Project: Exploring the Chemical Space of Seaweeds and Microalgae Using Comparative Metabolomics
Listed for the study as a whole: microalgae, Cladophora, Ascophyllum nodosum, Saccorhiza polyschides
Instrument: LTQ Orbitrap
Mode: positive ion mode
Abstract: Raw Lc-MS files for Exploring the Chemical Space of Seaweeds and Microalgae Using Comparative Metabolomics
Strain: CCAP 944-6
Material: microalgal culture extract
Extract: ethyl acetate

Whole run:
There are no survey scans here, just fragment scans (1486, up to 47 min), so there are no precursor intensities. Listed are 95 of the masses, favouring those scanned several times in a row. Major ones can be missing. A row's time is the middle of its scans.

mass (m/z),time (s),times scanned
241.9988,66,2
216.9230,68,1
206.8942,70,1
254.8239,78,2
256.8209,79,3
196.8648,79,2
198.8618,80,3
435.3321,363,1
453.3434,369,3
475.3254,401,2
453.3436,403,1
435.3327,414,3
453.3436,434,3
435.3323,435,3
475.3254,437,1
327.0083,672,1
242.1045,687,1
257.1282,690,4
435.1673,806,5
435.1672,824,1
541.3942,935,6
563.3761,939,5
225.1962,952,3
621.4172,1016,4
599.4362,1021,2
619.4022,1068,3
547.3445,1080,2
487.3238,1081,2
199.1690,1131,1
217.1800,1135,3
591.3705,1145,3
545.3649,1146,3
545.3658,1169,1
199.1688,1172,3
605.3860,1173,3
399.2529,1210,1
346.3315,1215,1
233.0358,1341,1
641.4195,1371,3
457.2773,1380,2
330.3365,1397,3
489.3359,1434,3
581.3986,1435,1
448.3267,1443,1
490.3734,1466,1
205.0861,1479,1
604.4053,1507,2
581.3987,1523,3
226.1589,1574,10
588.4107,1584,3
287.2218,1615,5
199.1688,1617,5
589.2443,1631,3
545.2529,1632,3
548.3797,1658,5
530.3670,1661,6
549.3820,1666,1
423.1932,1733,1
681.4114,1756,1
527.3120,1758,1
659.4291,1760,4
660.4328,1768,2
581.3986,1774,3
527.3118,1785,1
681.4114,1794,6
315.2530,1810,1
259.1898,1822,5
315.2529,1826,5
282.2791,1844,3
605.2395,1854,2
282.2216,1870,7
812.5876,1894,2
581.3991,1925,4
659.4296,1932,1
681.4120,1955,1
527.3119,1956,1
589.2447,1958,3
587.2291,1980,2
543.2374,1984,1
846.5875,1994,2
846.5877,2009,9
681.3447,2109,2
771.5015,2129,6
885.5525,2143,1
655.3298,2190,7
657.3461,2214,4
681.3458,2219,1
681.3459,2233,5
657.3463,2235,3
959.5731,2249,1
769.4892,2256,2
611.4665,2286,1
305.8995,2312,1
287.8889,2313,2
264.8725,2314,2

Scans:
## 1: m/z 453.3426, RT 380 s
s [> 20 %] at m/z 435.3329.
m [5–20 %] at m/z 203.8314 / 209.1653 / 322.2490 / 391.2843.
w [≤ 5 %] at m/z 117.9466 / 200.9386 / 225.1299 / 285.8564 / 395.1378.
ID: Ion C24H45N4O4+, likely [M+H]+ of C24H44N4O4; structure open. Estimated probability 0.77.
Possible structures for C24H44N4O4 [M+H]+ (probability): O=C1CCCCCNC(=O)CCCCCNC(=O)CCCCCNC(=O)CCCCCN1, p=0.42; CC(C)CC1NC(=O)C(CC(C)C)NC(=O)C(CC(C)C)NC(=O)C(CC(C)C)NC1=O, p=0.12; O=C1CCCCC(=O)NCCCCCCNC(=O)CCCCC(=O)NCCCCCCN1, p=0.03; none of these, p=0.43
Annotated peaks: 435.3329 = C24H43N4O3+ (loss of H2O); 322.2490 = C18H32N3O2+ (loss of C6H13NO2); 209.1653 = C12H21N2O+

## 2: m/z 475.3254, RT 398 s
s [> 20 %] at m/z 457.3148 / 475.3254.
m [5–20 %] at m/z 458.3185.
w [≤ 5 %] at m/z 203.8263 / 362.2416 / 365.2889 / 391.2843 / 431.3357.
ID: Ion C24H44N4NaO4+, likely [M+Na]+ of C24H44N4O4; structure open. Estimated probability 0.89.
Possible structures for C24H44N4O4 [M+Na]+ (probability): O=C1CCCCCNC(=O)CCCCCNC(=O)CCCCCNC(=O)CCCCCN1, p=0.25; CC(C)CC1NC(=O)C(CC(C)C)NC(=O)C(CC(C)C)NC(=O)C(CC(C)C)NC1=O, p=0.16; O=C1CCCCC(=O)NCCCCCCNC(=O)CCCCC(=O)NCCCCCCN1, p=0.04; none of these, p=0.55
Annotated peaks: 475.3254 = C24H44N4NaO4+ precursor; 457.3148 = C24H42N4NaO3+ (loss of H2O); 431.3357 = C23H44N4NaO2+ (loss of CO2); 365.2889 = C18H38N4NaO2+ (loss of C6H6O2); 362.2416 = C18H33N3NaO3+ (loss of C6H11NO)

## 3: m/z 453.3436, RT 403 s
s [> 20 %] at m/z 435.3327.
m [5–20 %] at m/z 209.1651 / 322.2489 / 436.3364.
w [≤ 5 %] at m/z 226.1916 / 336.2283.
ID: Appears at about the same time as scan 2, and together they fit one molecule, C24H44N4O4, as [M+Na]+ there and [M+H]+ here. Tentatively O=C1CCCCCNC(=O)CCCCCNC(=O)CCCCCNC(=O)CCCCCN1 (C24H44N4O4, [M+H]+). Estimated probability 0.64.
Possible structures for C24H44N4O4 [M+H]+ (probability): O=C1CCCCCNC(=O)CCCCCNC(=O)CCCCCNC(=O)CCCCCN1, p=0.64; none of these, p=0.36
Annotated peaks: 435.3327 = C24H43N4O3+ (loss of H2O); 336.2283 = C18H30N3O3+ (loss of C6H15NO); 322.2489 = C18H32N3O2+ (loss of C6H13NO2); 209.1651 = C12H21N2O+

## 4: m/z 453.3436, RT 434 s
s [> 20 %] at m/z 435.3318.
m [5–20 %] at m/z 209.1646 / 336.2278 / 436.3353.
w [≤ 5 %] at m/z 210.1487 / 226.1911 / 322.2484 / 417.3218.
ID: Tentatively O=C1CCCCC(=O)NCCCCCCNC(=O)CCCCC(=O)NCCCCCCN1 (C24H44N4O4, [M+H]+). Estimated probability 0.65. Likely class: Lactams.
Possible structures for C24H44N4O4 [M+H]+ (probability): O=C1CCCCC(=O)NCCCCCCNC(=O)CCCCC(=O)NCCCCCCN1, p=0.65; O=C1CCCCCNC(=O)CCCCCNC(=O)CCCCCNC(=O)CCCCCN1, p=0.08; none of these, p=0.27
Annotated peaks: 435.3318 = C24H43N4O3+ (loss of H2O); 336.2278 = C18H30N3O3+ (loss of C6H15NO); 226.1911 = C12H24N3O+; 209.1646 = C12H21N2O+

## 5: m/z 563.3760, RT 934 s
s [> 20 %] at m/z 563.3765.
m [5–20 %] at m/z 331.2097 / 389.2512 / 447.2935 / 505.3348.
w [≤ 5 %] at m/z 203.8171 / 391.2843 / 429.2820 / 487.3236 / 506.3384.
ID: Tentatively PPG (9), CC(O)COC(C)COC(C)COC(C)COC(C)COC(C)COC(C)COC(C)COC(C)CO or a related isomer (C27H56O10, [M+Na]+). Estimated probability 0.60.
Possible structures for C27H56O10 [M+Na]+ (probability): PPG (9), CC(O)COC(C)COC(C)COC(C)COC(C)COC(C)COC(C)COC(C)COC(C)CO, p=0.48; none of these, p=0.52
Annotated peaks: 563.3765 = C27H56NaO10+ precursor; 505.3348 = C24H50NaO9+ (loss of C3H6O); 487.3236 = C24H48NaO8+ (loss of C3H8O2); 447.2935 = C21H44NaO8+ (loss of C6H12O2); 429.2820 = C21H42NaO7+ (loss of C6H14O3); 391.2843 = C24H39O4+; 389.2512 = C18H38NaO7+ (loss of C9H18O3); 331.2097 = C15H32NaO6+

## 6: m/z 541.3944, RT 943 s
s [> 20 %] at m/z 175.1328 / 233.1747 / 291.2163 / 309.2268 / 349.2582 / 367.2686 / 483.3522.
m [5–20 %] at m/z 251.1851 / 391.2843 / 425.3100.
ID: Comes out with scan 5, and the two masses fit one molecule, C27H56O10, as [M+Na]+ there and [M+H]+ here. Likely PPG (9), CC(O)COC(C)COC(C)COC(C)COC(C)COC(C)COC(C)COC(C)COC(C)CO (C27H56O10, [M+H]+). Estimated probability 0.74.
Possible structures for C27H56O10 [M+H]+ (probability): PPG (9), CC(O)COC(C)COC(C)COC(C)COC(C)COC(C)COC(C)COC(C)COC(C)CO, p=0.74; none of these, p=0.26
Annotated peaks: 483.3522 = C24H51O9+ (loss of C3H6O); 425.3100 = C21H45O8+ (loss of C6H12O2); 367.2686 = C18H39O7+ (loss of C9H18O3); 349.2582 = C18H37O6+ (loss of C9H20O4); 309.2268 = C15H33O6+; 291.2163 = C15H31O5+; 251.1851 = C12H27O5+; 233.1747 = C12H25O4+; 175.1328 = C9H19O3+

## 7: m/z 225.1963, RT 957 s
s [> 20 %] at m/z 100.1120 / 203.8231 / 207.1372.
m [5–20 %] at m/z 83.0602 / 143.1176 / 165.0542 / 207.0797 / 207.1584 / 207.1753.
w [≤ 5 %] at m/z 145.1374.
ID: Likely Dicyclohexylurea, O=C(NC1CCCCC1)NC1CCCCC1 (C13H24N2O, [M+H]+). Estimated probability 0.77.
Possible structures for C13H24N2O [M+H]+ (probability): Dicyclohexylurea, O=C(NC1CCCCC1)NC1CCCCC1, p=0.77; none of these, p=0.23
Annotated peaks: 143.1176 = C7H15N2O+ from *NC(=O)NC1CCCCC1; 100.1120 = C6H14N+ from *NC1CCCCC1; 83.0602 = C4H7N2+ (loss of C9H18O)

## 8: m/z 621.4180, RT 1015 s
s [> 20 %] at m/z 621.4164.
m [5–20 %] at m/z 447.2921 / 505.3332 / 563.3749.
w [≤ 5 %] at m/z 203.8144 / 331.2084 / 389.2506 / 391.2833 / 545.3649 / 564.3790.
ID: Likely PPG (10), CC(O)COC(C)COC(C)COC(C)COC(C)COC(C)COC(C)COC(C)COC(C)COC(C)CO (C30H62O11, [M+Na]+). Estimated probability 0.73.
Possible structures for C30H62O11 [M+Na]+ (probability): PPG (10), CC(O)COC(C)COC(C)COC(C)COC(C)COC(C)COC(C)COC(C)COC(C)COC(C)CO, p=0.73; CC(O)COC(C)COC(C)COC(C)COC(C)COCC(C)OCC(C)OCC(C)OCC(C)OCC(C)O, p=0.05; none of these, p=0.22
Annotated peaks: 621.4164 = C30H62NaO11+ precursor; 563.3749 = C27H56NaO10+ (loss of C3H6O); 545.3649 = C27H54NaO9+ (loss of C3H8O2); 505.3332 = C24H50NaO9+ (loss of C6H12O2); 447.2921 = C21H44NaO8+ (loss of C9H18O3); 389.2506 = C18H38NaO7+; 331.2084 = C15H32NaO6+

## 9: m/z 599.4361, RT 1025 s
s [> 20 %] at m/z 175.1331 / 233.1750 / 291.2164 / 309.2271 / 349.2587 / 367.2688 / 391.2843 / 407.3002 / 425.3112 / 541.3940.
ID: Tentatively PPG (10), CC(O)COC(C)COC(C)COC(C)COC(C)COC(C)COC(C)COC(C)COC(C)COC(C)CO (C30H62O11, [M+H]+). Estimated probability 0.68. Likely class: Organooxygen compounds.
Possible structures for C30H62O11 [M+H]+ (probability): PPG (10), CC(O)COC(C)COC(C)COC(C)COC(C)COC(C)COC(C)COC(C)COC(C)COC(C)CO, p=0.68; none of these, p=0.32
Annotated peaks: 541.3940 = C27H57O10+ (loss of C3H6O); 425.3112 = C21H45O8+ (loss of C9H18O3); 407.3002 = C21H43O7+ (loss of C9H20O4); 367.2688 = C18H39O7+; 349.2587 = C18H37O6+; 309.2271 = C15H33O6+; 291.2164 = C15H31O5+; 233.1750 = C12H25O4+; 175.1331 = C9H19O3+

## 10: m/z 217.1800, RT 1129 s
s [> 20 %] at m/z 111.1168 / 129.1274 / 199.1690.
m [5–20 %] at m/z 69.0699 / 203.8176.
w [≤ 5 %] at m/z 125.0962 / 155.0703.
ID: Ion C12H25O3+, likely [M+H]+ of C12H24O3; structure open. Estimated probability 0.99.
Possible structures for C12H24O3 [M+H]+ (probability): CC(C)C(=O)OCC(C)(C)C(O)C(C)C, p=0.10; 3-hydroxy-2,4,4-trimethylpentyl 2-methylpropanoate, CC(C)C(=O)OCC(C)C(O)C(C)(C)C, p=0.03; none of these, p=0.87
Annotated peaks: 199.1690 = C12H23O2+ (loss of H2O); 129.1274 = C8H17O+ (loss of C4H8O2); 111.1168 = C8H15+ (loss of C4H10O3); 69.0699 = C5H9+ (loss of C7H16O3)

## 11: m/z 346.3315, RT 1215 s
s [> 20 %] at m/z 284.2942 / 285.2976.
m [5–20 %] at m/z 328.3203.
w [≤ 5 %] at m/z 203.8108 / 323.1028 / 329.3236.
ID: Tentatively 2-[2-(2-hydroxyethoxy)ethyl-tetradecylamino]ethanol, CCCCCCCCCCCCCCN(CCO)CCOCCO or a related isomer (C20H43NO3, [M+H]+). Estimated probability 0.63. Likely class: Organonitrogen compounds.
Annotated peaks: 328.3203 = C20H42NO2+ (loss of H2O); 284.2942 = C18H38NO+ (loss of C2H6O2)

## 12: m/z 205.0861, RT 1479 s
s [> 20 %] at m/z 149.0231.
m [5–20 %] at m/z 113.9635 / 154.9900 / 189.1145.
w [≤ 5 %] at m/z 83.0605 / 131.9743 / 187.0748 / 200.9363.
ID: Tentatively Monobutyl phthalate, CCCCOC(=O)c1ccccc1C(=O)O or a related isomer (C12H14O4, [M+H-H2O]+). Estimated probability 0.65.
Possible structures for C12H14O4 [M+H-H2O]+ (probability): Monobutyl phthalate, CCCCOC(=O)c1ccccc1C(=O)O, p=0.34; none of these, p=0.66
Annotated peaks: 149.0231 = C8H5O3+ (loss of C4H8)

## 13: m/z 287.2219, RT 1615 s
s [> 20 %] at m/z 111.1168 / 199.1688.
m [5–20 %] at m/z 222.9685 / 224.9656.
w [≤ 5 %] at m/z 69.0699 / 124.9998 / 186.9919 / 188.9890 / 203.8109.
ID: Ion C16H31O4+, likely [M+H]+ of C16H30O4; structure open. Estimated probability 1.00.
Possible structures for C16H30O4 [M+H]+ (probability): 2,2,4-Trimethyl-1,3-pentadienol diisobutyrate, CC(C)C(=O)OCC(C)(C)C(OC(=O)C(C)C)C(C)C, p=0.19; CCCOC(=O)C(C)(C)CCC(C)(C)C(=O)OCCC (in silico), p=0.04; dipropyl 2-(2-methylpropyl)-2-propan-2-ylpropanedioate, CCCOC(=O)C(CC(C)C)(C(=O)OCCC)C(C)C, p=0.03; none of these, p=0.74
Annotated peaks: 199.1688 = C12H23O2+ (loss of C4H8O2); 111.1168 = C8H15+ (loss of C8H16O4)

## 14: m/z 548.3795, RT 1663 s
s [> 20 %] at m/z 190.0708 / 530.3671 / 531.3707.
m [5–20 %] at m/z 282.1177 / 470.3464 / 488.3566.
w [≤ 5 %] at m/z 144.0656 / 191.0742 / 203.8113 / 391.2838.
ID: Ion C28H54NO9+, likely [M+H]+ of C28H53NO9; structure open.

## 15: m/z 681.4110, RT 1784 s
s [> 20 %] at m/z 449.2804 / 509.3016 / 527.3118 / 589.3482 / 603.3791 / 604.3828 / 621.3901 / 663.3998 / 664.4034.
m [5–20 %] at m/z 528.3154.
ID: Tentatively Fucoxanthin, CC(=O)OC1CC(C)(C)C(=C=CC(C)=CC=CC(C)=CC=CC=C(C)C=CC=C(C)C(=O)CC23OC2(C)CC(O)CC3(C)C)C(C)(O)C1 (C42H58O6, [M+Na]+). Estimated probability 0.66. Likely class: Prenol lipids.
Possible structures for C42H58O6 [M+Na]+ (probability): Fucoxanthin, CC(=O)OC1CC(C)(C)C(=C=CC(C)=CC=CC(C)=CC=CC=C(C)C=CC=C(C)C(=O)CC23OC2(C)CC(O)CC3(C)C)C(C)(O)C1, p=0.66; CC(=O)OC1CC(C)(C)C2(C=CC(C)=CC=CC(C)=CC=CC=C(C)C=CC=C(C)C(=O)CC34OC3(C)CC(O)CC4(C)C)OC2(C)C1, p=0.03; none of these, p=0.31
Annotated peaks: 621.3901 = C40H54NaO4+ (loss of C2H4O2); 603.3791 = C40H52NaO3+ (loss of C2H6O3); 589.3482 = C35H50NaO6+ (loss of C7H8); 527.3118 = C33H44NaO4+ (loss of C9H14O2); 509.3016 = C33H42NaO3+ (loss of C9H16O3); 449.2804 = C31H38NaO+

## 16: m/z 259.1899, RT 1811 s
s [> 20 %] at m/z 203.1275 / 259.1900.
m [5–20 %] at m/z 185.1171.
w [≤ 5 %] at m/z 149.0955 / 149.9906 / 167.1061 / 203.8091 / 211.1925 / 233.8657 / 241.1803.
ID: Ion C14H27O4+, likely [M+H]+ of C14H26O4; structure open. This scan alone may not settle the call. Estimated probability 0.79.
Possible structures for C14H26O4 [M+H]+ (probability): dibutyladipate, CCCCOC(=O)CCCCC(=O)OCCCC, p=0.08; Diisobutyl adipate, CC(C)COC(=O)CCCCC(=O)OCC(C)C, p=0.04; 10-butoxy-10-oxodecanoic acid, CCCCOC(=O)CCCCCCCCC(=O)O (in silico), p=0.03; none of these, p=0.85
Annotated peaks: 259.1900 = C14H27O4+ precursor; 241.1803 = C14H25O3+ (loss of H2O); 203.1275 = C10H19O4+ (loss of C4H8); 185.1171 = C10H17O3+ (loss of C4H10O)

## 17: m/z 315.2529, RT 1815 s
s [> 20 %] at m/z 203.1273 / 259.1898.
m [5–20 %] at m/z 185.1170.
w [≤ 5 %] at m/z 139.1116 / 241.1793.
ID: Likely Dibutyl sebacate, CCCCOC(=O)CCCCCCCCC(=O)OCCCC (C18H34O4, [M+H]+). Estimated probability 0.87. Likely class: Fatty Acyls.
Possible structures for C18H34O4 [M+H]+ (probability): Dibutyl sebacate, CCCCOC(=O)CCCCCCCCC(=O)OCCCC, p=0.87; none of these, p=0.13
Annotated peaks: 259.1898 = C14H27O4+ from *OC(=O)CCCCCCCCC(=O)OCCCC; 203.1273 = C10H19O4+ (loss of C8H16); 185.1170 = C10H17O3+ (loss of C8H18O)

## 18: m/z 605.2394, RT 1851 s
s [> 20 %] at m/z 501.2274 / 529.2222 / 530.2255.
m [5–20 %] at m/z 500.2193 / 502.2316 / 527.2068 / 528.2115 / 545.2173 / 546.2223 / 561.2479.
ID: Ion C35H33N4O6+, likely [M+H]+ of C35H32N4O6; structure open. Estimated probability 0.79. Likely class: Tetrapyrroles and derivatives.
Possible structures for C35H32N4O6 [M+H]+ (probability): C=Cc1c(C)c2cc3nc(c4c5[nH]c(cc6nc(cc1[nH]2)C(C)=C6CC)c(C)c5C(=O)C4(O)C(=O)OC)C(C=CC(=O)O)=C3C, p=0.54; none of these, p=0.46
Annotated peaks: 545.2173 = C33H29N4O4+ (loss of C2H4O2); 529.2222 = C33H29N4O3+ (loss of C2H4O3); 528.2115 = C30H30N3O6+ (loss of C5H3N); 527.2068 = C33H27N4O3+ (loss of C2H6O3)

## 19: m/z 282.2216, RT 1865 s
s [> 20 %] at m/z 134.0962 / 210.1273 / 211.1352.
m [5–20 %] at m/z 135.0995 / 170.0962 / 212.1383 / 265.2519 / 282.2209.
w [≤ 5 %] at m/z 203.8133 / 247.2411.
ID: Ion C20H28N+, likely [M+H]+ of C20H27N; structure open. Estimated probability 0.99. Likely class: Benzene and substituted derivatives.
Possible structures for C20H27N [M+H]+ (probability): N-phenyl-4-(2,4,4-trimethylpentan-2-yl)aniline, CC(C)(C)CC(C)(C)c1ccc(Nc2ccccc2)cc1, p=0.32; DBDPA, CC(C)(C)c1ccc(Nc2ccc(C(C)(C)C)cc2)cc1, p=0.04; none of these, p=0.64
Annotated peaks: 282.2209 = C20H28N+ precursor; 211.1352 = C15H17N+•; 210.1273 = C15H16N+ (loss of C5H12); 170.0962 = C12H12N+ (loss of C8H16); 134.0962 = C9H12N+ (loss of C11H16)

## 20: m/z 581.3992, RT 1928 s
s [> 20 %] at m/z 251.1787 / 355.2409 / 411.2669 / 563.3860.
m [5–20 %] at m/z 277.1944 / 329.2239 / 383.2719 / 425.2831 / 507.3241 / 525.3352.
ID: Ion C40H53O3+, likely [M+H]+ of C40H52O3; structure open.

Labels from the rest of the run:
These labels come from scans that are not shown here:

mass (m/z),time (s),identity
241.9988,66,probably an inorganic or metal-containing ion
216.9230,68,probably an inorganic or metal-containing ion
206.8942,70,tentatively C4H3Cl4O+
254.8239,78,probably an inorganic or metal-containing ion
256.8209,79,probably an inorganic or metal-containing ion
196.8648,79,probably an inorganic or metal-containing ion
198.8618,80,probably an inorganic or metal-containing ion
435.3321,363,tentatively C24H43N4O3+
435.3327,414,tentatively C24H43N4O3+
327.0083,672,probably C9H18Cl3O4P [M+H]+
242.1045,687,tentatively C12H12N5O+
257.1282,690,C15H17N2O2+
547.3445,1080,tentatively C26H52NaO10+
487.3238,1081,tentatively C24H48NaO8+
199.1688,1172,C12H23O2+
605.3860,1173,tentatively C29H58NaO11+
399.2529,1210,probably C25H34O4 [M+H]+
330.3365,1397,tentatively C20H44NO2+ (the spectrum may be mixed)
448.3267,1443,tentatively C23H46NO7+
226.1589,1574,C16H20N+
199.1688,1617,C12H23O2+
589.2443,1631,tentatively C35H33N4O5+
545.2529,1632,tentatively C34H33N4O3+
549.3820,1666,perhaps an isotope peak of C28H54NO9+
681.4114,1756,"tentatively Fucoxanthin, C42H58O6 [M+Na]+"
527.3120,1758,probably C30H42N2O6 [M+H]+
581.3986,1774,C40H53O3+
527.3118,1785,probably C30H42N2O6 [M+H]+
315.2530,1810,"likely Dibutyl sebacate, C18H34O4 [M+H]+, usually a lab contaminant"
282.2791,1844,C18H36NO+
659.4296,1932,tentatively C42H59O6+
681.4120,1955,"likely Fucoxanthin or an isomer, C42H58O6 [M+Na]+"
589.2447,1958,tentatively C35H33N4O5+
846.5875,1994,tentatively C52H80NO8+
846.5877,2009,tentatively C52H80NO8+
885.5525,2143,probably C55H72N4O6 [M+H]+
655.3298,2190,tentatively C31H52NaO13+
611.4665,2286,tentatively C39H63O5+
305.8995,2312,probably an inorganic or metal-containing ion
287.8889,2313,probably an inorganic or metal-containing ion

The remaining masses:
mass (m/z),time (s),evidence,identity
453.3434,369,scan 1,probably C24H44N4O4 [M+H]+
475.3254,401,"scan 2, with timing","probably [M+Na]+ of the molecule that gives 453.3436 (tentatively O=C1CCCCCNC(=O)CCCCCNC(=O)CCCCCNC(=O)CCCCCN1), usually a lab contaminant"
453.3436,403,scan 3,"tentatively O=C1CCCCCNC(=O)CCCCCNC(=O)CCCCCNC(=O)CCCCCN1, C24H44N4O4 [M+H]+, usually a lab contaminant"
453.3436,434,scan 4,"tentatively O=C1CCCCC(=O)NCCCCCCNC(=O)CCCCC(=O)NCCCCCCN1, C24H44N4O4 [M+H]+, usually a lab contaminant"
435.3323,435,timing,"probably [M+H-H2O]+ of the molecule that gives 453.3436 (tentatively O=C1CCCCC(=O)NCCCCCCNC(=O)CCCCC(=O)NCCCCCCN1), usually a lab contaminant"
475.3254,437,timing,"probably [M+Na]+ of the molecule that gives 453.3436 (tentatively O=C1CCCCC(=O)NCCCCCCNC(=O)CCCCC(=O)NCCCCCCN1), usually a lab contaminant"
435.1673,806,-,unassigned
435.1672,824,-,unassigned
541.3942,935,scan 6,"likely PPG (9), C27H56O10 [M+H]+, usually a lab contaminant"
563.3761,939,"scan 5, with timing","probably [M+Na]+ of the molecule that gives 541.3942 (likely PPG (9)), usually a lab contaminant"
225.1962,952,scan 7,"likely Dicyclohexylurea, C13H24N2O [M+H]+, usually a lab contaminant"
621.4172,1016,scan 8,"likely PPG (10), C30H62O11 [M+Na]+, usually a lab contaminant"
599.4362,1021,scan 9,"tentatively PPG (10), C30H62O11 [M+H]+, usually a lab contaminant"
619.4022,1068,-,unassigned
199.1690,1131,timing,probably [M+H-H2O]+ of the molecule that gives 217.1800 (C12H24O3)
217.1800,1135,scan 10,probably C12H24O3 [M+H]+
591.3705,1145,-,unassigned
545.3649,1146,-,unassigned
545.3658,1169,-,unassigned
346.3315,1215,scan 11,"tentatively 2-[2-(2-hydroxyethoxy)ethyl-tetradecylamino]ethanol or an isomer, C20H43NO3 [M+H]+, usually a lab contaminant"
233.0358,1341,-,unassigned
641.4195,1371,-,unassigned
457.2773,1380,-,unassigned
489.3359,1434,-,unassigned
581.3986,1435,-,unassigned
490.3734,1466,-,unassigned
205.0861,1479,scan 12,"tentatively Monobutyl phthalate or an isomer, C12H14O4 [M+H-H2O]+, usually a lab contaminant"
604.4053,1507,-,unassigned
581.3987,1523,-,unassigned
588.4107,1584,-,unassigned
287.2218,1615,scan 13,probably C16H30O4 [M+H]+
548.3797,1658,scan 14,probably C28H53NO9 [M+H]+
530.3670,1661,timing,probably [M+H-H2O]+ of the molecule that gives 548.3797 (C28H53NO9)
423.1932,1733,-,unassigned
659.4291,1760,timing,probably [M+H]+ of the molecule that gives 681.4114 (tentatively Fucoxanthin)
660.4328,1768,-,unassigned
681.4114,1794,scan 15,"tentatively Fucoxanthin, C42H58O6 [M+Na]+"
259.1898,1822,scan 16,probably C14H26O4 [M+H]+
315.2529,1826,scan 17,"likely Dibutyl sebacate, C18H34O4 [M+H]+, usually a lab contaminant"
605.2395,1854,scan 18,probably C35H32N4O6 [M+H]+
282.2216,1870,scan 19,probably C20H27N [M+H]+
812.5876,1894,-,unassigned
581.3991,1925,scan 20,probably C40H52O3 [M+H]+
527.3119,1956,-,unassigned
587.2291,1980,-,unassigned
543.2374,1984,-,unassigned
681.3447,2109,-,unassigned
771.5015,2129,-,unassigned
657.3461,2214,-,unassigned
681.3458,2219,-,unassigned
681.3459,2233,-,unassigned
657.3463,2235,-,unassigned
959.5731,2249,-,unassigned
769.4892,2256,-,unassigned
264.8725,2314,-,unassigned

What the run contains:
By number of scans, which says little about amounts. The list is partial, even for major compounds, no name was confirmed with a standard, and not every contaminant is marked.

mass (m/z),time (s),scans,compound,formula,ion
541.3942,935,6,"likely PPG (9), usually a lab contaminant",C27H56O10,[M+H]+
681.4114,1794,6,tentatively Fucoxanthin,C42H58O6,[M+Na]+
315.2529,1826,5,"likely Dibutyl sebacate, usually a lab contaminant",C18H34O4,[M+H]+
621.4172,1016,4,"likely PPG (10), usually a lab contaminant",C30H62O11,[M+Na]+
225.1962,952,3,"likely Dicyclohexylurea, usually a lab contaminant",C13H24N2O,[M+H]+
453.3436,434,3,"tentatively O=C1CCCCC(=O)NCCCCCCNC(=O)CCCCC(=O)NCCCCCCN1, usually a lab contaminant",C24H44N4O4,[M+H]+
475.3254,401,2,"tentatively O=C1CCCCCNC(=O)CCCCCNC(=O)CCCCCNC(=O)CCCCCN1, usually a lab contaminant",C24H44N4O4,probably [M+Na]+
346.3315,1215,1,"tentatively 2-[2-(2-hydroxyethoxy)ethyl-tetradecylamino]ethanol or an isomer, usually a lab contaminant",C20H43NO3,[M+H]+
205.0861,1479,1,"tentatively Monobutyl phthalate or an isomer, usually a lab contaminant",C12H14O4,[M+H-H2O]+